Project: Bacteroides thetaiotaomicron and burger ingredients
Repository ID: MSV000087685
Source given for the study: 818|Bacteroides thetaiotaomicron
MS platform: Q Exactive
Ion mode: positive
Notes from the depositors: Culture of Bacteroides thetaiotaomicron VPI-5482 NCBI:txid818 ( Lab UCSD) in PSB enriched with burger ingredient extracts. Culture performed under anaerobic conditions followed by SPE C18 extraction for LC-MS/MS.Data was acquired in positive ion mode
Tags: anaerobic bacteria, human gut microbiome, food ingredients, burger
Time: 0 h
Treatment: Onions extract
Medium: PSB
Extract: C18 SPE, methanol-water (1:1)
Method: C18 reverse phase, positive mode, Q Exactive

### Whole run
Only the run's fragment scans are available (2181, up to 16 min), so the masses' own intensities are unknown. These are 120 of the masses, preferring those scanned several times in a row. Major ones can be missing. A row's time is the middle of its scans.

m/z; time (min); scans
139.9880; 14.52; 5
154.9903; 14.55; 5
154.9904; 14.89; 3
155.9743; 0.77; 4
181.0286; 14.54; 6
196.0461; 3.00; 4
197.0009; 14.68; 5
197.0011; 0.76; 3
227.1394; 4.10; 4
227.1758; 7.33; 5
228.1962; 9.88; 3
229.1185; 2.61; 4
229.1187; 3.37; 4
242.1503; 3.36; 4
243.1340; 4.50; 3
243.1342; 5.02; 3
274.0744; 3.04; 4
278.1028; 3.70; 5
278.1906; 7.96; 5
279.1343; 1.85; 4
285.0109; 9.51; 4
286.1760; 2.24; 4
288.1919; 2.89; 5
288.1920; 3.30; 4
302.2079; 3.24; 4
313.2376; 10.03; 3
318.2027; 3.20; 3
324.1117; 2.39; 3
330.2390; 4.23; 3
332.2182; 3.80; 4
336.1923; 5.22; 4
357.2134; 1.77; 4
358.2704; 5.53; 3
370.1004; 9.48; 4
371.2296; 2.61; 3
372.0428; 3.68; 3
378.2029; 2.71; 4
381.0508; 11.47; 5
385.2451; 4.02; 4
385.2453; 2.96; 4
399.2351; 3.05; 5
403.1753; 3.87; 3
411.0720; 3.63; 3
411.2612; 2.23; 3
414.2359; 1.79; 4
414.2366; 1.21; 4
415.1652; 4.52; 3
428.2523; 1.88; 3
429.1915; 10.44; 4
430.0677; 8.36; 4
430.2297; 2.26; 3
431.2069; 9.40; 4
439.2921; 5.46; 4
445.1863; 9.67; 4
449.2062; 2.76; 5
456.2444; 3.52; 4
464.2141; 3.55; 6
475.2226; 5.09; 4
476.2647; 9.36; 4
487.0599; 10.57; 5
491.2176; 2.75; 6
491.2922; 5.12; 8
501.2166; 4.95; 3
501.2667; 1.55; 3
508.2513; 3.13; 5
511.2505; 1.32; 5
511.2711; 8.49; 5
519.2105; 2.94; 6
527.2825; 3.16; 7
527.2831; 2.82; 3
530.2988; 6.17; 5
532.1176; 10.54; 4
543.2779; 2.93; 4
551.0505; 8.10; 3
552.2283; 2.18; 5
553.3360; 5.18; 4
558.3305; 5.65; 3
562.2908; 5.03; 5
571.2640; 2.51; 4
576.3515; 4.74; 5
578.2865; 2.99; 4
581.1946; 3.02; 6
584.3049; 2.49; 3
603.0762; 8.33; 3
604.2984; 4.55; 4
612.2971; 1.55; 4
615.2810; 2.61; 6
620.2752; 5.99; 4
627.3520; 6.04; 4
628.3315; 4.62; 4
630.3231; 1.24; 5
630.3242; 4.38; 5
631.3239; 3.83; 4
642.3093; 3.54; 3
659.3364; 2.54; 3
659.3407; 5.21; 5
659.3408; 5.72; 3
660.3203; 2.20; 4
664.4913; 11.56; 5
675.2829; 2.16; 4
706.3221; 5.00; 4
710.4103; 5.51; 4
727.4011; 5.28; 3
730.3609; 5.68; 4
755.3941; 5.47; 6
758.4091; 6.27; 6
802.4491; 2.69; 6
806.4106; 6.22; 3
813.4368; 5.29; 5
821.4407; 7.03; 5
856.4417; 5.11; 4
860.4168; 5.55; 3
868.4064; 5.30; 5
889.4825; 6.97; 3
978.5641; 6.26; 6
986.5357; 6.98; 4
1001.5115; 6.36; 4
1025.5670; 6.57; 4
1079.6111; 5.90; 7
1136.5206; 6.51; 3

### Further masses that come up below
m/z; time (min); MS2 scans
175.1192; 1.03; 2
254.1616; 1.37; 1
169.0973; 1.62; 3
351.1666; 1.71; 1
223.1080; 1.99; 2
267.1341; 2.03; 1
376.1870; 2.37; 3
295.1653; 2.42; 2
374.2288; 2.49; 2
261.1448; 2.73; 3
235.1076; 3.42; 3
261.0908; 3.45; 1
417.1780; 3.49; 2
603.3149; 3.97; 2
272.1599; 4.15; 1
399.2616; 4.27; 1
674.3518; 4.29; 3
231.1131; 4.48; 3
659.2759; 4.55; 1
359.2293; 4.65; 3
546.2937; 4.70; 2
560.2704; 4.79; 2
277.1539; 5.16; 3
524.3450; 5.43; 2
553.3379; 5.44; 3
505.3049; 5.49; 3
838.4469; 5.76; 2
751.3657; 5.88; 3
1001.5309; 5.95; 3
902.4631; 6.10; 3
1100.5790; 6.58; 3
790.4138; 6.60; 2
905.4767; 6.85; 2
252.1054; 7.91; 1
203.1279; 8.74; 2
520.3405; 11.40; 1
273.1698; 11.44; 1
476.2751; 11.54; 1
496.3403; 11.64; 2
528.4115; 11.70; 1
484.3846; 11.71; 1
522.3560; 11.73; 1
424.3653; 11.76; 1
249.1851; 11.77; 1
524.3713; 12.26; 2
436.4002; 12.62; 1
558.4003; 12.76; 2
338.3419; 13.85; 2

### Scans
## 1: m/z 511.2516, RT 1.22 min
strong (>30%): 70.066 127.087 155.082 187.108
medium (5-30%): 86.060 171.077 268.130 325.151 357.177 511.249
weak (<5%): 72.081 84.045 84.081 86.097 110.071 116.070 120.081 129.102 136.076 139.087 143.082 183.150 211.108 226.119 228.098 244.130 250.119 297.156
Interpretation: [M+H]+ of C22H34N6O8; a weak lead is CC(NC(=O)C1CCCN1C(=O)CNC(=O)C1CC(O)CN1C(=O)C1CCCN1C(=O)CN)C(=O)O or something close to it.
Assigned peaks:
- 70.066 C4H8N+
- 86.060 C4H8NO+
- 86.097 C5H12N+
- 127.087 C6H11N2O+
- 155.082 C7H11N2O2+
- 171.077 C7H11N2O3+
- 187.108 C8H15N2O3+
- 244.130 C10H18N3O4+
- 250.119 C12H16N3O3+
- 268.130 C12H18N3O4+
- 325.151 C14H21N4O5+ (C8H14N2O3 lost)
- 357.177 C15H25N4O6+ (C7H10N2O2 lost)
- 511.249 precursor

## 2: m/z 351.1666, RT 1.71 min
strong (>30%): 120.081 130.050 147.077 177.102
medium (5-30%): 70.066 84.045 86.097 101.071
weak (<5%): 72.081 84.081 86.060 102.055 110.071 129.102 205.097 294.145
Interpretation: [M+H]+ of C16H22N4O5; probably Gly-Phe-Gln, NCC(=O)NC(Cc1ccccc1)C(=O)NC(CCC(N)=O)C(=O)O or a near isomer.
Assigned peaks:
- 70.066 C4H8N+
- 72.081 C4H10N+
- 84.045 C4H6NO+
- 86.097 C5H12N+
- 101.071 C4H9N2O+
- 120.081 C8H10N+
- 130.050 C5H8NO3+
- 147.077 C5H11N2O3+
- 177.102 C10H13N2O+ (C6H10N2O4 lost)
- 205.097 C11H13N2O2+ (C5H10N2O3 lost)

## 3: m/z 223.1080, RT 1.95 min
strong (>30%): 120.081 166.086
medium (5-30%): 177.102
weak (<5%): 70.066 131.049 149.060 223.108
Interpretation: Glycyl-L-phenylalanine, C11H14N2O3, [M+H]+, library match (level 2). SMILES c1(CC(NC(=O)CN)C(=O)O)ccccc1 Stereochemistry is not determined.
Assigned peaks:
- 120.081 C8H10N+ phenylalanine immonium
- 131.049 C9H7O+ (C2H8N2O2 lost)
- 149.060 C9H9O2+ (piece *C(Cc1ccccc1)C(=O)O)
- 166.086 C9H12NO2+ (piece *NC(Cc1ccccc1)C(=O)O)
- 177.102 C10H13N2O+ (CH2O2 lost)
- 223.108 precursor

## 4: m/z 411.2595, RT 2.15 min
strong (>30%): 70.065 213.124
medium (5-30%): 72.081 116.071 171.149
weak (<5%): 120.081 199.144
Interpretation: [M+H]+ of C20H34N4O5; probably CC(C)C(N)C(=O)NC(C(=O)N1CCCC1C(=O)N1CCCC1C(=O)O)C(C)C or a near isomer.
Assigned peaks:
- 70.065 C4H8N+
- 72.081 C4H10N+
- 116.071 C5H10NO2+
- 171.149 C9H19N2O+
- 213.124 C10H17N2O3+ (C10H18N2O2 lost)

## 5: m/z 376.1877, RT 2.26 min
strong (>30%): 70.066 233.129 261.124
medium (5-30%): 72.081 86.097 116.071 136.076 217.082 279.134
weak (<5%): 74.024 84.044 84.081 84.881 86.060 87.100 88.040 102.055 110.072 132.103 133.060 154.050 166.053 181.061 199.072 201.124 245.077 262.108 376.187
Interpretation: [M+H]+ of C19H25N3O5; a weak lead is Pro-Tyr-Pro, O=C(NC(Cc1ccc(O)cc1)C(=O)N1CCCC1C(=O)O)C1CCCN1 or something close to it.
Assigned peaks:
- 70.066 C4H8N+
- 72.081 C4H10N+
- 86.097 C5H12N+
- 102.055 C4H8NO2+
- 116.071 C5H10NO2+
- 136.076 C8H10NO+
- 217.082 C8H13N2O5+ (C11H13N lost)
- 233.129 C13H17N2O2+ (C6H9NO3 lost)
- 261.124 C14H17N2O3+ (C5H9NO2 lost)
- 279.134 C14H19N2O4+ (C5H7NO lost)
- 376.187 precursor

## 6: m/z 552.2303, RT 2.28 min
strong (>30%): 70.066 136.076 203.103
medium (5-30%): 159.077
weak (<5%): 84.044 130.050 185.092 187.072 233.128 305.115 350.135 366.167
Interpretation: [M+H]+ of C24H33N5O10; a weak lead is CC(NC(=O)C(N)CC(=O)O)C(=O)NC(Cc1ccc(O)cc1)C(=O)N1CCCC1C(=O)NC(CO)C(=O)O or something close to it. Likely class: Polypeptides.
Chance of each structure for C24H33N5O10 [M+H]+:
- CC(NC(=O)C(N)CC(=O)O)C(=O)NC(Cc1ccc(O)cc1)C(=O)N1CCCC1C(=O)NC(CO)C(=O)O 0.24
- NCC(=O)NC(CCC(=O)O)C(=O)NC(Cc1ccc(O)cc1)C(=O)N1CCCC1C(=O)NC(CO)C(=O)O (in silico) 0.03
- something else 0.73
Assigned peaks:
- 70.066 C4H8N+
- 136.076 C8H10NO+
- 159.077 C6H11N2O3+
- 203.103 C8H15N2O4+

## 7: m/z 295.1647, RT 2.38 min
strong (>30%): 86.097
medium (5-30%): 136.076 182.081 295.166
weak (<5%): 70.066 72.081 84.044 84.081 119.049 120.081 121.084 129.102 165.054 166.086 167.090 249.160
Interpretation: [M+H]+ of C15H22N2O4; a weak lead is H-Leu-Tyr-OH, CC(C)CC(N)C(=O)NC(Cc1ccc(O)cc1)C(=O)O or something close to it.
Assigned peaks:
- 86.097 C5H12N+
- 136.076 C8H10NO+ (C7H13NO3 lost)
- 165.054 C9H9O3+ (C6H14N2O lost)
- 182.081 C9H12NO3+ (C6H11NO lost)
- 295.166 precursor

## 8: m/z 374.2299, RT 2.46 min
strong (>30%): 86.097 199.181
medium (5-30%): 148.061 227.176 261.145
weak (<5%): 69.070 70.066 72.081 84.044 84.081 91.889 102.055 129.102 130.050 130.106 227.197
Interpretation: [M+H]+ of C17H31N3O6; a weak lead is Ile-Ile-Glu, CCC(C)C(N)C(=O)NC(C(=O)NC(CCC(=O)O)C(=O)O)C(C)CC or something close to it.
Chance of each structure for C17H31N3O6 [M+H]+:
- Ile-Ile-Glu, CCC(C)C(N)C(=O)NC(C(=O)NC(CCC(=O)O)C(=O)O)C(C)CC 0.17
- Leu-Leu-Glu, CC(C)CC(N)C(=O)NC(CC(C)C)C(=O)NC(CCC(=O)O)C(=O)O 0.10
- Ile-Leu-Glu, CCC(C)C(N)C(=O)NC(CC(C)C)C(=O)NC(CCC(=O)O)C(=O)O 0.07
- Leu-Ile-Glu, CCC(C)C(NC(=O)C(N)CC(C)C)C(=O)NC(CCC(=O)O)C(=O)O 0.05
- something else 0.61
Assigned peaks:
- 86.097 C5H12N+
- 148.061 C5H10NO4+
- 199.181 C11H23N2O+ (C6H9NO5 lost)
- 227.176 C12H23N2O2+ (C5H9NO4 lost)
- 261.145 C11H21N2O5+ (C6H11NO lost)

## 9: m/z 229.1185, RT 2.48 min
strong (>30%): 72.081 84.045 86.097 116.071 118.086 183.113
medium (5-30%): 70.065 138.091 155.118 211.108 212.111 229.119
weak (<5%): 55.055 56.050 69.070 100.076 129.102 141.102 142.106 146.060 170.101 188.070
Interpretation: Pyroglutamylvaline, C10H16N2O4, [M+H]+, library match (level 2). SMILES CC(C)C(NC(=O)C1CCC(=O)N1)C(=O)O Stereochemistry is not determined.
Assigned peaks:
- 55.055 C4H7+ (C6H10N2O4 lost)
- 56.050 C3H6N+ (C7H11NO4 lost)
- 69.070 C5H9+ (C5H8N2O4 lost)
- 70.065 C4H8N+ pyrrolinium (proline/pyrrolidine immonium)
- 72.081 C4H10N+ valine immonium
- 84.045 C4H6NO+ (piece *C1CCC(=O)N1)
- 86.097 C5H12N+ (C5H5NO4 lost)
- 100.076 C5H10NO+ (C5H7NO3 lost)
- 116.071 C5H10NO2+ (C5H7NO2 lost)
- 118.086 C5H12NO2+ (C5H5NO2 lost)
- 138.091 C8H12NO+ (C2H5NO3 lost)
- 155.118 C8H15N2O+ (C2H2O3 lost)
- 183.113 C9H15N2O2+ (CH2O2 lost)
- 211.108 C10H15N2O3+ (H2O lost)
- 229.119 precursor

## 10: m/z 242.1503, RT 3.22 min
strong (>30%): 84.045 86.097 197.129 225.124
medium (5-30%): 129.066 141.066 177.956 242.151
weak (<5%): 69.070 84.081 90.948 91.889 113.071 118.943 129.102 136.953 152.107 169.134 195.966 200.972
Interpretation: [M+H]+ of C11H19N3O3; a weak lead is CC(C)CC1NC(=O)C(CCC(N)=O)NC1=O or something close to it. Likely class: Carboxylic acids and derivatives.
Assigned peaks:
- 84.045 C4H6NO+ (C7H14N2O2 lost)
- 86.097 C5H12N+ (C6H8N2O3 lost)
- 129.066 C5H9N2O2+ (C6H11NO lost)
- 129.102 C6H13N2O+ (C5H7NO2 lost)
- 141.066 C6H9N2O2+ (C5H11NO lost)
- 197.129 C10H17N2O2+ (CH3NO lost)
- 225.124 C11H17N2O3+ (NH3 lost)
- 242.151 precursor

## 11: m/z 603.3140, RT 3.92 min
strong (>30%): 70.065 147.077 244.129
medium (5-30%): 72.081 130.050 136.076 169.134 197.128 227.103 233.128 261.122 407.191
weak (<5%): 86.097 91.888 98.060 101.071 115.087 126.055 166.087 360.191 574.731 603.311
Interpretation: [M+H]+ of C29H42N6O8; probably CC(C)C(N)C(=O)N1CCCC1C(=O)NC(Cc1ccc(O)cc1)C(=O)N1CCCC1C(=O)NC(CCC(N)=O)C(=O)O or a near isomer.
Assigned peaks:
- 70.065 C4H8N+
- 72.081 C4H10N+
- 130.050 C5H8NO3+
- 136.076 C8H10NO+
- 147.077 C5H11N2O3+
- 169.134 C9H17N2O+
- 197.128 C10H17N2O2+
- 227.103 C10H15N2O4+
- 233.128 C13H17N2O2+
- 244.129 C10H18N3O4+
- 603.311 precursor

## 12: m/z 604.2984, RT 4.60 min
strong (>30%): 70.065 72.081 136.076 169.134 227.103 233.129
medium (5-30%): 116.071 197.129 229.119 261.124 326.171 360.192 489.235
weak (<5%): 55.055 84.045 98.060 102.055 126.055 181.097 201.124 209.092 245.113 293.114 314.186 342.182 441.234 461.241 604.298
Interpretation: [M+H]+ of C29H41N5O9; a weak lead is beta-casochemotide-1, CC(C)C(NC(=O)C1CCCN1C(=O)C(N)Cc1ccc(O)cc1)C(=O)NC(CCC(=O)O)C(=O)N1CCCC1C(=O)O or something close to it.
Chance of each structure for C29H41N5O9 [M+H]+:
- beta-casochemotide-1, CC(C)C(NC(=O)C1CCCN1C(=O)C(N)Cc1ccc(O)cc1)C(=O)NC(CCC(=O)O)C(=O)N1CCCC1C(=O)O 0.50
- something else 0.50
Assigned peaks:
- 70.065 C4H8N+
- 72.081 C4H10N+
- 116.071 C5H10NO2+
- 136.076 C8H10NO+
- 169.134 C9H17N2O+
- 197.129 C10H17N2O2+
- 201.124 C9H17N2O3+
- 227.103 C10H15N2O4+
- 229.119 C10H17N2O4+
- 233.129 C13H17N2O2+
- 261.124 C14H17N2O3+
- 326.171 C15H24N3O5+
- 342.182 C19H24N3O3+
- 360.192 C19H26N3O4+
- 489.235 C24H33N4O7+ (C5H9NO2 lost)
- 604.298 precursor

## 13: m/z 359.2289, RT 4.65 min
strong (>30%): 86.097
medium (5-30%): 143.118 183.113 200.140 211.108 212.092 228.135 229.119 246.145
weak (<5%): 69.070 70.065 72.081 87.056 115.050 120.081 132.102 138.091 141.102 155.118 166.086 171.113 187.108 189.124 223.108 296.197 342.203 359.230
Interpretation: [M+H]+ of C16H30N4O5; a weak lead is Leu-Asn-Ile, CCC(C)C(NC(=O)C(CC(N)=O)NC(=O)C(N)CC(C)C)C(=O)O or something close to it.
Chance of each structure for C16H30N4O5 [M+H]+:
- Leu-Asn-Ile, CCC(C)C(NC(=O)C(CC(N)=O)NC(=O)C(N)CC(C)C)C(=O)O 0.17
- Ile-Asn-Ile, CCC(C)C(N)C(=O)NC(CC(N)=O)C(=O)NC(C(=O)O)C(C)CC 0.12
- Ile-Asn-Leu, CCC(C)C(N)C(=O)NC(CC(N)=O)C(=O)NC(CC(C)C)C(=O)O 0.07
- Leu-Asn-Leu, CC(C)CC(N)C(=O)NC(CC(N)=O)C(=O)NC(CC(C)C)C(=O)O 0.06
- something else 0.58
Assigned peaks:
- 70.065 C4H8N+
- 86.097 C5H12N+
- 132.102 C6H14NO2+
- 143.118 C7H15N2O+
- 183.113 C9H15N2O2+ (C7H16N2O3 lost)
- 189.124 C8H17N2O3+ (C8H14N2O2 lost)
- 200.140 C9H18N3O2+ (C7H13NO3 lost)
- 211.108 C10H15N2O3+ (C6H16N2O2 lost)
- 212.092 C10H14NO4+ (C6H17N3O lost)
- 228.135 C10H18N3O3+ (C6H13NO2 lost)
- 229.119 C10H17N2O4+ (C6H14N2O lost)
- 246.145 C10H20N3O4+ (C6H11NO lost)
- 296.197 C15H26N3O3+ (CH5NO2 lost)
- 359.230 precursor

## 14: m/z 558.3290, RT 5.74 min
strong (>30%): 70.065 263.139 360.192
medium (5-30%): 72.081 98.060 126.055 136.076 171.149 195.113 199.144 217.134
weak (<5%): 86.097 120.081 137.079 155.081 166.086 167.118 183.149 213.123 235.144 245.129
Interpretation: [M+H]+ of C29H43N5O6; probably CC(C)C(N)C(=O)NC(C(=O)N1CCCC1C(=O)N1CCCC1C(=O)NC(Cc1ccccc1)C(=O)O)C(C)C or a near isomer. Likely class: Polypeptides.
Assigned peaks:
- 70.065 C4H8N+
- 72.081 C4H10N+
- 98.060 C5H8NO+
- 126.055 C6H8NO2+
- 136.076 C8H10NO+
- 171.149 C9H19N2O+
- 195.113 C10H15N2O2+
- 199.144 C10H19N2O2+
- 217.134 C13H17N2O+
- 235.144 C13H19N2O2+
- 263.139 C14H19N2O3+
- 360.192 C19H26N3O4+ (C10H18N2O2 lost)

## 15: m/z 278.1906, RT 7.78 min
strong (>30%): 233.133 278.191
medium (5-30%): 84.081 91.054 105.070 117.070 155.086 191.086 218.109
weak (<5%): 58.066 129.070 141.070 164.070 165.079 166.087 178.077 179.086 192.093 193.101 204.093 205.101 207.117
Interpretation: Neutral formula C20H23N ([M+H]+); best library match Amitriptyline, SMILES CN(C)CCC=C1c2ccccc2CCc2ccccc21. Regioisomers cannot be ruled out by MS2.
Assigned peaks:
- 58.066 C3H8N+ dimethyliminium
- 84.081 C5H10N+ (C15H14 lost)
- 91.054 C7H7+ benzyl/tropylium
- 105.070 C8H9+ (C12H15N lost)
- 117.070 C9H9+ (C11H15N lost)
- 129.070 C10H9+ (C10H15N lost)
- 141.070 C11H9+ (C9H15N lost)
- 155.086 C12H11+ (C8H13N lost)
- 179.086 C14H11+ (C6H13N lost)
- 191.086 C15H11+ (C5H13N lost)
- 193.101 C15H13+ (C5H11N lost)
- 205.101 C16H13+ (piece *C=C1c2ccccc2CCc2ccccc21)
- 207.117 C16H15+ (piece *C=C1c2ccccc2CCc2ccccc21)
- 218.109 C17H14+•
- 233.133 C18H17+ (C2H7N lost)
- 278.191 precursor

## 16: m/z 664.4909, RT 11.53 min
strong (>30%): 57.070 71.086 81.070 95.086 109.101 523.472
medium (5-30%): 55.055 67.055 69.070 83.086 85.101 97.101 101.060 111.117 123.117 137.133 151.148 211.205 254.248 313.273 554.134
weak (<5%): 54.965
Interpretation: phosphatidylethanolamine; PE 30:0; C35H70NO8P; [M+H]+.
Assigned peaks:
- 55.055 C4H7+
- 57.070 C4H9+
- 67.055 C5H7+
- 69.070 C5H9+
- 71.086 C5H11+
- 81.070 C6H9+
- 83.086 C6H11+
- 85.101 C6H13+
- 95.086 C7H11+
- 97.101 C7H13+
- 101.060 C5H9O2+
- 109.101 C8H13+
- 111.117 C8H15+
- 123.117 C9H15+
- 137.133 C10H17+
- 151.148 C11H19+
- 211.205 C14H27O+
- 254.248 C16H32NO+
- 313.273 C19H37O3+
- 523.472 C33H63O4+ (C2H8NO4P lost)

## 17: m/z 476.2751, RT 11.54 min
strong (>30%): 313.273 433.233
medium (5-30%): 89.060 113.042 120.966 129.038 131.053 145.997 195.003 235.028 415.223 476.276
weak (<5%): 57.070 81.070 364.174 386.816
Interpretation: [M+Na]+ of C21H44NO7P. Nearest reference: LPE 16:0; the fit is partial. Branching and the place of the chain on the backbone are not determined.
Assigned peaks:
- 145.997 C2H6NNaO3P+
- 195.003 C3H9NaO6P+
- 313.273 C19H37O3+ (C2H7NNaO4P lost)
- 415.223 C19H37NaO6P+ (C2H7NO lost)
- 433.233 C19H39NaO7P+ (C2H5N lost)
- 476.276 precursor

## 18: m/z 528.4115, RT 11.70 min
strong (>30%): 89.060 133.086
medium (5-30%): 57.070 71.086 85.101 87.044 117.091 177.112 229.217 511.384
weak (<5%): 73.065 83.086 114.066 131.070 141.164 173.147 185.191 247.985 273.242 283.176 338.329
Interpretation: [M+NH4]+ of C26H54O9; probably CCCCCCCCCCOCCOCCOCCOCCOCCOCCOCCOCCO or a near isomer.
Assigned peaks:
- 57.070 C4H9+
- 71.086 C5H11+
- 73.065 C4H9O+
- 85.101 C6H13+
- 87.044 C4H7O2+
- 89.060 C4H9O2+
- 117.091 C6H13O2+
- 133.086 C6H13O3+
- 177.112 C8H17O4+
- 229.217 C14H29O2+
- 511.384 C26H55O9+ (NH3 lost)

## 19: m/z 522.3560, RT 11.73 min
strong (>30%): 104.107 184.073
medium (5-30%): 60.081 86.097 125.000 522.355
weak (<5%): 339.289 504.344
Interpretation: Fragments are those of a lysophosphatidylcholine. Mass fits LPC 18:1, C26H52NO7P, as [M+H]+. Double-bond position and branching are not determined.
Assigned peaks:
- 60.081 C3H10N+
- 86.097 C5H12N+
- 104.107 C5H14NO+
- 125.000 C2H6O4P+
- 184.073 C5H15NO4P+
- 522.355 precursor

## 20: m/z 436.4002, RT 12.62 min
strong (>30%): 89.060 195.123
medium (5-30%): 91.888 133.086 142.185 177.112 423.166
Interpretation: [M+NH4]+ of C24H50O5; a weak lead is 2-[2-[2-(2-hexadecoxyethoxy)ethoxy]ethoxy]ethanol, CCCCCCCCCCCCCCCCOCCOCCOCCOCCO or something close to it.
Assigned peaks:
- 195.123 C8H19O5+

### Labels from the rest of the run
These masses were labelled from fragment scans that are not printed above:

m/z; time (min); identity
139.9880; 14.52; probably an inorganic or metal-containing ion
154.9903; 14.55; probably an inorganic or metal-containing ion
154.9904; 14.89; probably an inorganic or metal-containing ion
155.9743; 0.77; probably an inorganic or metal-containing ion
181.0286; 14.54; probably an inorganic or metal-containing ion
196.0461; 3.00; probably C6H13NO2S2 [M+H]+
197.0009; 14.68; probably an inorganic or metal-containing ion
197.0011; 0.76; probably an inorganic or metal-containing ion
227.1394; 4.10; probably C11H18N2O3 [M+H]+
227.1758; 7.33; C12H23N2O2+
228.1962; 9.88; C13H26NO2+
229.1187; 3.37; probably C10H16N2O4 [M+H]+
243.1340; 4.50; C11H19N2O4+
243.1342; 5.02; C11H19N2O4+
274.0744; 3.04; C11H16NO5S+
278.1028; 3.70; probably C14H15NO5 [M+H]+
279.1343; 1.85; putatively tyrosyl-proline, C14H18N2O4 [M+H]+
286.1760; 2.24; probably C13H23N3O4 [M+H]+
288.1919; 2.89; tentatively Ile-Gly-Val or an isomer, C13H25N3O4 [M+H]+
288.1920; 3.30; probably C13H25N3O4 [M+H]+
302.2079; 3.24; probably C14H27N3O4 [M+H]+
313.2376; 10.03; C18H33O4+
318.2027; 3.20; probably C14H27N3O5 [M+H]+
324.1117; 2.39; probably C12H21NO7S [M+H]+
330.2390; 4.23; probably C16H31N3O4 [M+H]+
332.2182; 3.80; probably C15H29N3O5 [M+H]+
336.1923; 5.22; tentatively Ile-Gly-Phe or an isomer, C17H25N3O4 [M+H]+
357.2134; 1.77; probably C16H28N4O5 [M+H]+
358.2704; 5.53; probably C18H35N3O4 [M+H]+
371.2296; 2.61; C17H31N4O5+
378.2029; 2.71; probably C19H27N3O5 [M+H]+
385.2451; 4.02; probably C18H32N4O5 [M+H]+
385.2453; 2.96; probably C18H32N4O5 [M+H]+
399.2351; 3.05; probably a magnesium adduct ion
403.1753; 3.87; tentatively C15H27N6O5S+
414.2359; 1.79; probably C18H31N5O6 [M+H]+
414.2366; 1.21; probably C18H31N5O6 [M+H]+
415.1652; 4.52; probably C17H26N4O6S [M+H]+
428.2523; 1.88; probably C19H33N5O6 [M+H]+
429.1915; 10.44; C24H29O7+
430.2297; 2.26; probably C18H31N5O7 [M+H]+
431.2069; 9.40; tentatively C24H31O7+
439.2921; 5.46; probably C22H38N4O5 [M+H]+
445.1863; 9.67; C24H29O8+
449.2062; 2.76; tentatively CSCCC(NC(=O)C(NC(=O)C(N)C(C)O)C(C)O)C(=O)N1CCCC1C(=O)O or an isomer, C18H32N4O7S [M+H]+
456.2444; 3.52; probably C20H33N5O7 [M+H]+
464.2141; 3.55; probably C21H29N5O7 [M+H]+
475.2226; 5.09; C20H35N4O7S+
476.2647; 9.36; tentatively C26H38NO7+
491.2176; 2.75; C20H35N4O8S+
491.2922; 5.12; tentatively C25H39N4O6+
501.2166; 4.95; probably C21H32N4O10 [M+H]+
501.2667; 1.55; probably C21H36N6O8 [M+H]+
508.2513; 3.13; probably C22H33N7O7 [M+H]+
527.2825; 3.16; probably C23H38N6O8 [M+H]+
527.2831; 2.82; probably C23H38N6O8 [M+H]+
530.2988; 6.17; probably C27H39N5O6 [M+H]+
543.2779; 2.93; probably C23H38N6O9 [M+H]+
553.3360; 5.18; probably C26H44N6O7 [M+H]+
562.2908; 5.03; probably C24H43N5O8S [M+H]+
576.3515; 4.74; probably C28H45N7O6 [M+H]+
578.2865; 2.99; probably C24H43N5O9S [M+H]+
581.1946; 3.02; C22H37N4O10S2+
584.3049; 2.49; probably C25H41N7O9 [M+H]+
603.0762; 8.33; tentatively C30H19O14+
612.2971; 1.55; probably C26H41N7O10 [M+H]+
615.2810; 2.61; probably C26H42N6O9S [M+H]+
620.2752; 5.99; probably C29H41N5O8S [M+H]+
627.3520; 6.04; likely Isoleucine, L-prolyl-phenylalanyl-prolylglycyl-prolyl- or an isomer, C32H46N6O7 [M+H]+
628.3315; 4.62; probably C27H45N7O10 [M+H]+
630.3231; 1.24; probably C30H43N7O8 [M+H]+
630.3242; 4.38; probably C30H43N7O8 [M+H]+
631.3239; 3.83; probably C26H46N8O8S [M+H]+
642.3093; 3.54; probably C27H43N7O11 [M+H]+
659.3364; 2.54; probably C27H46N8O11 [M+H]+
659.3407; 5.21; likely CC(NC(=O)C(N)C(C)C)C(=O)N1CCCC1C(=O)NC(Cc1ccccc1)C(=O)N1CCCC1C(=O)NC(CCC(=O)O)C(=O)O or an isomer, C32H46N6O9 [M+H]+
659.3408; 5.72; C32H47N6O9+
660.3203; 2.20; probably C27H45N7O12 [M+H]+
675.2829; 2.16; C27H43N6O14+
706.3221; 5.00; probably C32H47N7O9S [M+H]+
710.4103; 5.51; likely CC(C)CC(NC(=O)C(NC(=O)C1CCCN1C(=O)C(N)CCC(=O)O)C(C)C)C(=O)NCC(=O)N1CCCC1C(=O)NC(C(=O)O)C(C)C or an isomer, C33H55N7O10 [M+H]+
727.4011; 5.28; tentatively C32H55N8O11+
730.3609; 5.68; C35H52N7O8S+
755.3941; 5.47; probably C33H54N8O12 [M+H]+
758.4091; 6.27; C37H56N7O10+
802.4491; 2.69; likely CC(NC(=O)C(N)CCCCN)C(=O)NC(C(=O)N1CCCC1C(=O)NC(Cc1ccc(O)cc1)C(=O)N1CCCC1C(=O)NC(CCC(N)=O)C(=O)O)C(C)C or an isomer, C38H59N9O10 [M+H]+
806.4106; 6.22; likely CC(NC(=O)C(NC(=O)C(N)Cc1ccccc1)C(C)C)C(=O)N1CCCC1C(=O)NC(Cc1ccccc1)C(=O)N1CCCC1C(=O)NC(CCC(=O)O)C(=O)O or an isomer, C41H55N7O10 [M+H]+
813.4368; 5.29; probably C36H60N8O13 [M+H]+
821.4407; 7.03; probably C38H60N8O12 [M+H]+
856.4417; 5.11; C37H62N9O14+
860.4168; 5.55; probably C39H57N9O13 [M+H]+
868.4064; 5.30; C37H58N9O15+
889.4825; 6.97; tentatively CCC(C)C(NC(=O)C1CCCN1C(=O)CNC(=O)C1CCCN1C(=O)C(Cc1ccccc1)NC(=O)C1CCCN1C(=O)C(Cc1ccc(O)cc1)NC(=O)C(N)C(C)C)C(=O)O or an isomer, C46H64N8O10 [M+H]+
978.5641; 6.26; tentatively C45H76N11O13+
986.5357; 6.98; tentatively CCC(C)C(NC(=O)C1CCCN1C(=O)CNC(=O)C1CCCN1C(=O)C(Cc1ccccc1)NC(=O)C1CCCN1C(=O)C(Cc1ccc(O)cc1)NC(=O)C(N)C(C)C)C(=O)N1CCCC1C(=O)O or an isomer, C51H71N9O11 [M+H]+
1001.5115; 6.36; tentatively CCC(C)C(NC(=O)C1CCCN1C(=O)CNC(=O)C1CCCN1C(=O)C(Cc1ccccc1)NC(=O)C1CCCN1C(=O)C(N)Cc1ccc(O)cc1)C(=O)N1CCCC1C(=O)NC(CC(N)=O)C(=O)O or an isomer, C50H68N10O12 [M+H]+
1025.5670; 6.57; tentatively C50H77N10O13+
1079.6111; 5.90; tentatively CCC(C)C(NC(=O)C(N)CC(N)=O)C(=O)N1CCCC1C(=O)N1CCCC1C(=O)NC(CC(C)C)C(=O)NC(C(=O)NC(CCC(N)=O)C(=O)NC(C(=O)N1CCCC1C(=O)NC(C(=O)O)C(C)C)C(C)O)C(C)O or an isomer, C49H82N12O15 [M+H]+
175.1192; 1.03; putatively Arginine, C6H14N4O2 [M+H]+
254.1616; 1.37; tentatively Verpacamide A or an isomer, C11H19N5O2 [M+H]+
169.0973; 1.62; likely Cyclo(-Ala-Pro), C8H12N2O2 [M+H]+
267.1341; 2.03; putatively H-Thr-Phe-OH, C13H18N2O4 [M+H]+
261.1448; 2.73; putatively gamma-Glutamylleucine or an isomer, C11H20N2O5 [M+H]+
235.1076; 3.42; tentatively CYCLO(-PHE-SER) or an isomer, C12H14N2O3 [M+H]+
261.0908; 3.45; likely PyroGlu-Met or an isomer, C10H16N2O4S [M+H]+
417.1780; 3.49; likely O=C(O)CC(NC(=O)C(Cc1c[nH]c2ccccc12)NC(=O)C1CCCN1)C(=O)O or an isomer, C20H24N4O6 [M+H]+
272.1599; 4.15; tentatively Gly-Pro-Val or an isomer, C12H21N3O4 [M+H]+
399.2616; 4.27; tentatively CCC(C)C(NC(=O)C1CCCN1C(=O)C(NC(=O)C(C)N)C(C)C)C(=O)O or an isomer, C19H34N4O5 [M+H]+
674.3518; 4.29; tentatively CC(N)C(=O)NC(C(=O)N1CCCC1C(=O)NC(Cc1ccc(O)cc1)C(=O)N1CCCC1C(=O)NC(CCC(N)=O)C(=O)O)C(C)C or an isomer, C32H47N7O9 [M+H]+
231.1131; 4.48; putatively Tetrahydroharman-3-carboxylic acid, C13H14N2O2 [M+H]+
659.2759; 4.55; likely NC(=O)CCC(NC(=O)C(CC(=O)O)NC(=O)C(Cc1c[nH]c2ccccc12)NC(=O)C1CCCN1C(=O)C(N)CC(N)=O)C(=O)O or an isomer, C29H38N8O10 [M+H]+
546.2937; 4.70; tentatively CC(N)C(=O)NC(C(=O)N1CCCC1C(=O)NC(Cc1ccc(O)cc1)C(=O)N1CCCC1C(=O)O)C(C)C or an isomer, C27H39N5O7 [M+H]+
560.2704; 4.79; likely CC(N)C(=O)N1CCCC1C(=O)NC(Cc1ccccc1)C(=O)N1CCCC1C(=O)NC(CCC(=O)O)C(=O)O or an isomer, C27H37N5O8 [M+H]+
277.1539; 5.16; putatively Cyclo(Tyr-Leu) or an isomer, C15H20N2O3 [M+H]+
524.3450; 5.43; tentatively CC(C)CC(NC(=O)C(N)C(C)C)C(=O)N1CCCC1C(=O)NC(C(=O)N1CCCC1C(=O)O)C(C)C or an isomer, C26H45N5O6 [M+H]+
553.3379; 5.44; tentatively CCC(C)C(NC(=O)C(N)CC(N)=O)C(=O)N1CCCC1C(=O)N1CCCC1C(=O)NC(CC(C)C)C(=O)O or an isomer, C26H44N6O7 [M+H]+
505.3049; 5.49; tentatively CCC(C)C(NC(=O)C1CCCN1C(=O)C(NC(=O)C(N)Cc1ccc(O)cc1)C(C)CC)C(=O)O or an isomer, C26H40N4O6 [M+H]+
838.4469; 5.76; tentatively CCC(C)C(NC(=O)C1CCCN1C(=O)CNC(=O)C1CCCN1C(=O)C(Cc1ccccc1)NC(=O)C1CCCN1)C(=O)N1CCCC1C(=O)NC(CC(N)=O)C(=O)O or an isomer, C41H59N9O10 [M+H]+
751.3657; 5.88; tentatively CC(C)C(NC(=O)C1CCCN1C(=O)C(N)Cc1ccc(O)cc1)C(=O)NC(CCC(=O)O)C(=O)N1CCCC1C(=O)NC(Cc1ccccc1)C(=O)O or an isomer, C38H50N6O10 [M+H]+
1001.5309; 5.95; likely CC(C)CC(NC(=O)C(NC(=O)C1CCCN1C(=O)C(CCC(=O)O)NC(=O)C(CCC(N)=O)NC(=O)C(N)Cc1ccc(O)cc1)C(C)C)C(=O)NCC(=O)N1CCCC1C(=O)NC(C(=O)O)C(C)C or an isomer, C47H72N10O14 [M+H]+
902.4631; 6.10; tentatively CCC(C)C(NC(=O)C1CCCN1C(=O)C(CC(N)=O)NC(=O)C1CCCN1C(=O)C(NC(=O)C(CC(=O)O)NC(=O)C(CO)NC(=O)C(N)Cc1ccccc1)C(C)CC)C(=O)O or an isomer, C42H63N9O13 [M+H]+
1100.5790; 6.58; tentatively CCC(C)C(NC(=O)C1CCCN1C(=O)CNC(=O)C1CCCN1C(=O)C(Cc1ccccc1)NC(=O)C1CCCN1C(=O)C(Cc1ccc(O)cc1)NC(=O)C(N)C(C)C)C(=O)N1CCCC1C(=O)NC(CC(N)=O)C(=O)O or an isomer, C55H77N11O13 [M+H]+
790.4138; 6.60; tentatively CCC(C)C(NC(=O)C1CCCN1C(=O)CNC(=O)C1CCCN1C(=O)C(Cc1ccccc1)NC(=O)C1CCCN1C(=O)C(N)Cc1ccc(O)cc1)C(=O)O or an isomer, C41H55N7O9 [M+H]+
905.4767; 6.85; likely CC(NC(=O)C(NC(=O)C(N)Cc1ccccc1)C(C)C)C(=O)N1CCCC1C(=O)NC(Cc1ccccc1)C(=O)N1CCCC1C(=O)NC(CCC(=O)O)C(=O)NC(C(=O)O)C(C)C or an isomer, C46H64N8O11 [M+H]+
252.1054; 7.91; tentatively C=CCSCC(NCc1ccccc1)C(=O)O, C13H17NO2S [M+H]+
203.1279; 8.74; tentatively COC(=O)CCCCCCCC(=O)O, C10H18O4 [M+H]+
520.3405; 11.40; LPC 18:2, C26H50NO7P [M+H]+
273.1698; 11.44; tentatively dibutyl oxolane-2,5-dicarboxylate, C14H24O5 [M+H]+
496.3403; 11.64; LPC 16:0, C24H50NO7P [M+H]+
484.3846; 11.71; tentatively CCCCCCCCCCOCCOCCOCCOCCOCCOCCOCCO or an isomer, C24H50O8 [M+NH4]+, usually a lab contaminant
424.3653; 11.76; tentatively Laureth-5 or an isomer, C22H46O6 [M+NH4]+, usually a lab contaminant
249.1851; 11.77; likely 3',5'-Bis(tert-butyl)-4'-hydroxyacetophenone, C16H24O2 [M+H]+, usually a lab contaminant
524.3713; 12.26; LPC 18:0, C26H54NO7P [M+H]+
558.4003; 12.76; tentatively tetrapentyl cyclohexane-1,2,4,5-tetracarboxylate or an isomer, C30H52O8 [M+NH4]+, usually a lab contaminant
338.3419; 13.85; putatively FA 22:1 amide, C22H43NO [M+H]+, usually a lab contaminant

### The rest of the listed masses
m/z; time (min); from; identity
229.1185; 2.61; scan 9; putatively Pyroglutamylvaline, C10H16N2O4 [M+H]+
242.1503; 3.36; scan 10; tentatively CC(C)CC1NC(=O)C(CCC(N)=O)NC1=O or an isomer, C11H19N3O3 [M+H]+
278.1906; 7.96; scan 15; putatively Amitriptyline, C20H23N [M+H]+
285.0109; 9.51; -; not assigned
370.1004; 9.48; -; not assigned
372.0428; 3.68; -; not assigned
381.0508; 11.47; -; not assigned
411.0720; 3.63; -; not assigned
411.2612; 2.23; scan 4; likely CC(C)C(N)C(=O)NC(C(=O)N1CCCC1C(=O)N1CCCC1C(=O)O)C(C)C or an isomer, C20H34N4O5 [M+H]+
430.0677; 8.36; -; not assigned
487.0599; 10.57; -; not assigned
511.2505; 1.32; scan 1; tentatively CC(NC(=O)C1CCCN1C(=O)CNC(=O)C1CC(O)CN1C(=O)C1CCCN1C(=O)CN)C(=O)O or an isomer, C22H34N6O8 [M+H]+
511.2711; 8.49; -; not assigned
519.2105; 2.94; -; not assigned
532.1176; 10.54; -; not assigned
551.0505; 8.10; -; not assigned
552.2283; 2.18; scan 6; tentatively CC(NC(=O)C(N)CC(=O)O)C(=O)NC(Cc1ccc(O)cc1)C(=O)N1CCCC1C(=O)NC(CO)C(=O)O or an isomer, C24H33N5O10 [M+H]+
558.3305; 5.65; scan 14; likely CC(C)C(N)C(=O)NC(C(=O)N1CCCC1C(=O)N1CCCC1C(=O)NC(Cc1ccccc1)C(=O)O)C(C)C or an isomer, C29H43N5O6 [M+H]+
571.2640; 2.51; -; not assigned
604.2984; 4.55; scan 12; tentatively beta-casochemotide-1 or an isomer, C29H41N5O9 [M+H]+
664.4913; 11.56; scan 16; PE 30:0, C35H70NO8P [M+H]+
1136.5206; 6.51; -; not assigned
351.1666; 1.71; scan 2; likely Gly-Phe-Gln or an isomer, C16H22N4O5 [M+H]+
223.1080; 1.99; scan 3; putatively Glycyl-L-phenylalanine, C11H14N2O3 [M+H]+
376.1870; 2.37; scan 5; tentatively Pro-Tyr-Pro or an isomer, C19H25N3O5 [M+H]+
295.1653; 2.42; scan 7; tentatively H-Leu-Tyr-OH or an isomer, C15H22N2O4 [M+H]+
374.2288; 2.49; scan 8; tentatively Ile-Ile-Glu or an isomer, C17H31N3O6 [M+H]+
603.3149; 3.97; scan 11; likely CC(C)C(N)C(=O)N1CCCC1C(=O)NC(Cc1ccc(O)cc1)C(=O)N1CCCC1C(=O)NC(CCC(N)=O)C(=O)O or an isomer, C29H42N6O8 [M+H]+
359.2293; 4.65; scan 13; tentatively Leu-Asn-Ile or an isomer, C16H30N4O5 [M+H]+
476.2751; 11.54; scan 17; tentatively LPE 16:0 or an isomer, C21H44NO7P [M+Na]+
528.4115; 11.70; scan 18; likely CCCCCCCCCCOCCOCCOCCOCCOCCOCCOCCOCCO or an isomer, C26H54O9 [M+NH4]+, usually a lab contaminant
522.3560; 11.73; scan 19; LPC 18:1, C26H52NO7P [M+H]+
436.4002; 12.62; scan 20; tentatively 2-[2-[2-(2-hexadecoxyethoxy)ethoxy]ethoxy]ethanol or an isomer, C24H50O5 [M+NH4]+, usually a lab contaminant

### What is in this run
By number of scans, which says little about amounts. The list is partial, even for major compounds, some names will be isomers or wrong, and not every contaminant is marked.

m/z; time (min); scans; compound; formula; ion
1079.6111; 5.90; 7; tentatively CCC(C)C(NC(=O)C(N)CC(N)=O)C(=O)N1CCCC1C(=O)N1CCCC1C(=O)NC(CC(C)C)C(=O)NC(C(=O)NC(CCC(N)=O)C(=O)NC(C(=O)N1CCCC1C(=O)NC(C(=O)O)C(C)C)C(C)O)C(C)O or an isomer; C49H82N12O15; [M+H]+
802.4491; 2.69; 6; likely CC(NC(=O)C(N)CCCCN)C(=O)NC(C(=O)N1CCCC1C(=O)NC(Cc1ccc(O)cc1)C(=O)N1CCCC1C(=O)NC(CCC(N)=O)C(=O)O)C(C)C or an isomer; C38H59N9O10; [M+H]+
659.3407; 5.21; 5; likely CC(NC(=O)C(N)C(C)C)C(=O)N1CCCC1C(=O)NC(Cc1ccccc1)C(=O)N1CCCC1C(=O)NC(CCC(=O)O)C(=O)O or an isomer; C32H46N6O9; [M+H]+
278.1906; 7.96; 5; putatively Amitriptyline; C20H23N; [M+H]+
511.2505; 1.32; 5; tentatively CC(NC(=O)C1CCCN1C(=O)CNC(=O)C1CC(O)CN1C(=O)C1CCCN1C(=O)CN)C(=O)O or an isomer; C22H34N6O8; [M+H]+
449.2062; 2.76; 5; tentatively CSCCC(NC(=O)C(NC(=O)C(N)C(C)O)C(C)O)C(=O)N1CCCC1C(=O)O or an isomer; C18H32N4O7S; [M+H]+
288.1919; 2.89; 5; tentatively Ile-Gly-Val or an isomer; C13H25N3O4; [M+H]+
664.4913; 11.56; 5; PE 30:0; C35H70NO8P; [M+H]+
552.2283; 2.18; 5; tentatively CC(NC(=O)C(N)CC(=O)O)C(=O)NC(Cc1ccc(O)cc1)C(=O)N1CCCC1C(=O)NC(CO)C(=O)O or an isomer; C24H33N5O10; [M+H]+
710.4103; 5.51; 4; likely CC(C)CC(NC(=O)C(NC(=O)C1CCCN1C(=O)C(N)CCC(=O)O)C(C)C)C(=O)NCC(=O)N1CCCC1C(=O)NC(C(=O)O)C(C)C or an isomer; C33H55N7O10; [M+H]+
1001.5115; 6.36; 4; tentatively CCC(C)C(NC(=O)C1CCCN1C(=O)CNC(=O)C1CCCN1C(=O)C(Cc1ccccc1)NC(=O)C1CCCN1C(=O)C(N)Cc1ccc(O)cc1)C(=O)N1CCCC1C(=O)NC(CC(N)=O)C(=O)O or an isomer; C50H68N10O12; [M+H]+
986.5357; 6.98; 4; tentatively CCC(C)C(NC(=O)C1CCCN1C(=O)CNC(=O)C1CCCN1C(=O)C(Cc1ccccc1)NC(=O)C1CCCN1C(=O)C(Cc1ccc(O)cc1)NC(=O)C(N)C(C)C)C(=O)N1CCCC1C(=O)O or an isomer; C51H71N9O11; [M+H]+
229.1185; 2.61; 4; putatively Pyroglutamylvaline; C10H16N2O4; [M+H]+
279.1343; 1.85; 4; putatively tyrosyl-proline; C14H18N2O4; [M+H]+
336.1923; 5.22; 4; tentatively Ile-Gly-Phe or an isomer; C17H25N3O4; [M+H]+
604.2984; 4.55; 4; tentatively beta-casochemotide-1 or an isomer; C29H41N5O9; [M+H]+
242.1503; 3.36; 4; tentatively CC(C)CC1NC(=O)C(CCC(N)=O)NC1=O or an isomer; C11H19N3O3; [M+H]+
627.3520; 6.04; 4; likely Isoleucine, L-prolyl-phenylalanyl-prolylglycyl-prolyl- or an isomer; C32H46N6O7; [M+H]+
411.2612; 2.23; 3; likely CC(C)C(N)C(=O)NC(C(=O)N1CCCC1C(=O)N1CCCC1C(=O)O)C(C)C or an isomer; C20H34N4O5; [M+H]+
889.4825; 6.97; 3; tentatively CCC(C)C(NC(=O)C1CCCN1C(=O)CNC(=O)C1CCCN1C(=O)C(Cc1ccccc1)NC(=O)C1CCCN1C(=O)C(Cc1ccc(O)cc1)NC(=O)C(N)C(C)C)C(=O)O or an isomer; C46H64N8O10; [M+H]+
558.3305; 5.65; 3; likely CC(C)C(N)C(=O)NC(C(=O)N1CCCC1C(=O)N1CCCC1C(=O)NC(Cc1ccccc1)C(=O)O)C(C)C or an isomer; C29H43N5O6; [M+H]+
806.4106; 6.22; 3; likely CC(NC(=O)C(NC(=O)C(N)Cc1ccccc1)C(C)C)C(=O)N1CCCC1C(=O)NC(Cc1ccccc1)C(=O)N1CCCC1C(=O)NC(CCC(=O)O)C(=O)O or an isomer; C41H55N7O10; [M+H]+
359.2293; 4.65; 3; tentatively Leu-Asn-Ile or an isomer; C16H30N4O5; [M+H]+
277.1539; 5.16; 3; putatively Cyclo(Tyr-Leu) or an isomer; C15H20N2O3; [M+H]+
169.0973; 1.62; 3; likely Cyclo(-Ala-Pro); C8H12N2O2; [M+H]+
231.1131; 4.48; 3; putatively Tetrahydroharman-3-carboxylic acid; C13H14N2O2; [M+H]+
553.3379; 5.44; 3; tentatively CCC(C)C(NC(=O)C(N)CC(N)=O)C(=O)N1CCCC1C(=O)N1CCCC1C(=O)NC(CC(C)C)C(=O)O or an isomer; C26H44N6O7; [M+H]+
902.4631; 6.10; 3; tentatively CCC(C)C(NC(=O)C1CCCN1C(=O)C(CC(N)=O)NC(=O)C1CCCN1C(=O)C(NC(=O)C(CC(=O)O)NC(=O)C(CO)NC(=O)C(N)Cc1ccccc1)C(C)CC)C(=O)O or an isomer; C42H63N9O13; [M+H]+
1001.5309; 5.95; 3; likely CC(C)CC(NC(=O)C(NC(=O)C1CCCN1C(=O)C(CCC(=O)O)NC(=O)C(CCC(N)=O)NC(=O)C(N)Cc1ccc(O)cc1)C(C)C)C(=O)NCC(=O)N1CCCC1C(=O)NC(C(=O)O)C(C)C or an isomer; C47H72N10O14; [M+H]+
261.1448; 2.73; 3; putatively gamma-Glutamylleucine or an isomer; C11H20N2O5; [M+H]+
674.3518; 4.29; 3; tentatively CC(N)C(=O)NC(C(=O)N1CCCC1C(=O)NC(Cc1ccc(O)cc1)C(=O)N1CCCC1C(=O)NC(CCC(N)=O)C(=O)O)C(C)C or an isomer; C32H47N7O9; [M+H]+
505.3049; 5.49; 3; tentatively CCC(C)C(NC(=O)C1CCCN1C(=O)C(NC(=O)C(N)Cc1ccc(O)cc1)C(C)CC)C(=O)O or an isomer; C26H40N4O6; [M+H]+
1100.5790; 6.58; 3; tentatively CCC(C)C(NC(=O)C1CCCN1C(=O)CNC(=O)C1CCCN1C(=O)C(Cc1ccccc1)NC(=O)C1CCCN1C(=O)C(Cc1ccc(O)cc1)NC(=O)C(N)C(C)C)C(=O)N1CCCC1C(=O)NC(CC(N)=O)C(=O)O or an isomer; C55H77N11O13; [M+H]+
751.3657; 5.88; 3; tentatively CC(C)C(NC(=O)C1CCCN1C(=O)C(N)Cc1ccc(O)cc1)C(=O)NC(CCC(=O)O)C(=O)N1CCCC1C(=O)NC(Cc1ccccc1)C(=O)O or an isomer; C38H50N6O10; [M+H]+
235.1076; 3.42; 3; tentatively CYCLO(-PHE-SER) or an isomer; C12H14N2O3; [M+H]+
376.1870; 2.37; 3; tentatively Pro-Tyr-Pro or an isomer; C19H25N3O5; [M+H]+
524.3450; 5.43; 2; tentatively CC(C)CC(NC(=O)C(N)C(C)C)C(=O)N1CCCC1C(=O)NC(C(=O)N1CCCC1C(=O)O)C(C)C or an isomer; C26H45N5O6; [M+H]+
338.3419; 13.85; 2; putatively FA 22:1 amide, usually a lab contaminant; C22H43NO; [M+H]+
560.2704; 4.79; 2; likely CC(N)C(=O)N1CCCC1C(=O)NC(Cc1ccccc1)C(=O)N1CCCC1C(=O)NC(CCC(=O)O)C(=O)O or an isomer; C27H37N5O8; [M+H]+
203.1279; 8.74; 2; tentatively COC(=O)CCCCCCCC(=O)O; C10H18O4; [M+H]+
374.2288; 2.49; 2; tentatively Ile-Ile-Glu or an isomer; C17H31N3O6; [M+H]+
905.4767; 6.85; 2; likely CC(NC(=O)C(NC(=O)C(N)Cc1ccccc1)C(C)C)C(=O)N1CCCC1C(=O)NC(Cc1ccccc1)C(=O)N1CCCC1C(=O)NC(CCC(=O)O)C(=O)NC(C(=O)O)C(C)C or an isomer; C46H64N8O11; [M+H]+
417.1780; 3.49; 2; likely O=C(O)CC(NC(=O)C(Cc1c[nH]c2ccccc12)NC(=O)C1CCCN1)C(=O)O or an isomer; C20H24N4O6; [M+H]+
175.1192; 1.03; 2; putatively Arginine; C6H14N4O2; [M+H]+
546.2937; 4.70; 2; tentatively CC(N)C(=O)NC(C(=O)N1CCCC1C(=O)NC(Cc1ccc(O)cc1)C(=O)N1CCCC1C(=O)O)C(C)C or an isomer; C27H39N5O7; [M+H]+
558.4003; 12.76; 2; tentatively tetrapentyl cyclohexane-1,2,4,5-tetracarboxylate or an isomer, usually a lab contaminant; C30H52O8; [M+NH4]+
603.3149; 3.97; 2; likely CC(C)C(N)C(=O)N1CCCC1C(=O)NC(Cc1ccc(O)cc1)C(=O)N1CCCC1C(=O)NC(CCC(N)=O)C(=O)O or an isomer; C29H42N6O8; [M+H]+
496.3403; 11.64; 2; LPC 16:0; C24H50NO7P; [M+H]+
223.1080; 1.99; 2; putatively Glycyl-L-phenylalanine; C11H14N2O3; [M+H]+
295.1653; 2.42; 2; tentatively H-Leu-Tyr-OH or an isomer; C15H22N2O4; [M+H]+
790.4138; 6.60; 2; tentatively CCC(C)C(NC(=O)C1CCCN1C(=O)CNC(=O)C1CCCN1C(=O)C(Cc1ccccc1)NC(=O)C1CCCN1C(=O)C(N)Cc1ccc(O)cc1)C(=O)O or an isomer; C41H55N7O9; [M+H]+
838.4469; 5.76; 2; tentatively CCC(C)C(NC(=O)C1CCCN1C(=O)CNC(=O)C1CCCN1C(=O)C(Cc1ccccc1)NC(=O)C1CCCN1)C(=O)N1CCCC1C(=O)NC(CC(N)=O)C(=O)O or an isomer; C41H59N9O10; [M+H]+
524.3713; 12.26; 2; LPC 18:0; C26H54NO7P; [M+H]+
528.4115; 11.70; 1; likely CCCCCCCCCCOCCOCCOCCOCCOCCOCCOCCOCCO or an isomer, usually a lab contaminant; C26H54O9; [M+NH4]+
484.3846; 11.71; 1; tentatively CCCCCCCCCCOCCOCCOCCOCCOCCOCCOCCO or an isomer, usually a lab contaminant; C24H50O8; [M+NH4]+
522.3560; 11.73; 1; LPC 18:1; C26H52NO7P; [M+H]+
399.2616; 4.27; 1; tentatively CCC(C)C(NC(=O)C1CCCN1C(=O)C(NC(=O)C(C)N)C(C)C)C(=O)O or an isomer; C19H34N4O5; [M+H]+
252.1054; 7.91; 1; tentatively C=CCSCC(NCc1ccccc1)C(=O)O; C13H17NO2S; [M+H]+
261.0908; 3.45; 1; likely PyroGlu-Met or an isomer; C10H16N2O4S; [M+H]+
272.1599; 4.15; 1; tentatively Gly-Pro-Val or an isomer; C12H21N3O4; [M+H]+
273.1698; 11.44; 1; tentatively dibutyl oxolane-2,5-dicarboxylate; C14H24O5; [M+H]+
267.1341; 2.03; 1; putatively H-Thr-Phe-OH; C13H18N2O4; [M+H]+
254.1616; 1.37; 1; tentatively Verpacamide A or an isomer; C11H19N5O2; [M+H]+
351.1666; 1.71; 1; likely Gly-Phe-Gln or an isomer; C16H22N4O5; [M+H]+
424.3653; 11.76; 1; tentatively Laureth-5 or an isomer, usually a lab contaminant; C22H46O6; [M+NH4]+
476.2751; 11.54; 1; tentatively LPE 16:0 or an isomer; C21H44NO7P; [M+Na]+
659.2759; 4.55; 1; likely NC(=O)CCC(NC(=O)C(CC(=O)O)NC(=O)C(Cc1c[nH]c2ccccc12)NC(=O)C1CCCN1C(=O)C(N)CC(N)=O)C(=O)O or an isomer; C29H38N8O10; [M+H]+
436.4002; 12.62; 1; tentatively 2-[2-[2-(2-hexadecoxyethoxy)ethoxy]ethoxy]ethanol or an isomer, usually a lab contaminant; C24H50O5; [M+NH4]+
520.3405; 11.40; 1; LPC 18:2; C26H50NO7P; [M+H]+
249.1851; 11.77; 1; likely 3',5'-Bis(tert-butyl)-4'-hydroxyacetophenone, usually a lab contaminant; C16H24O2; [M+H]+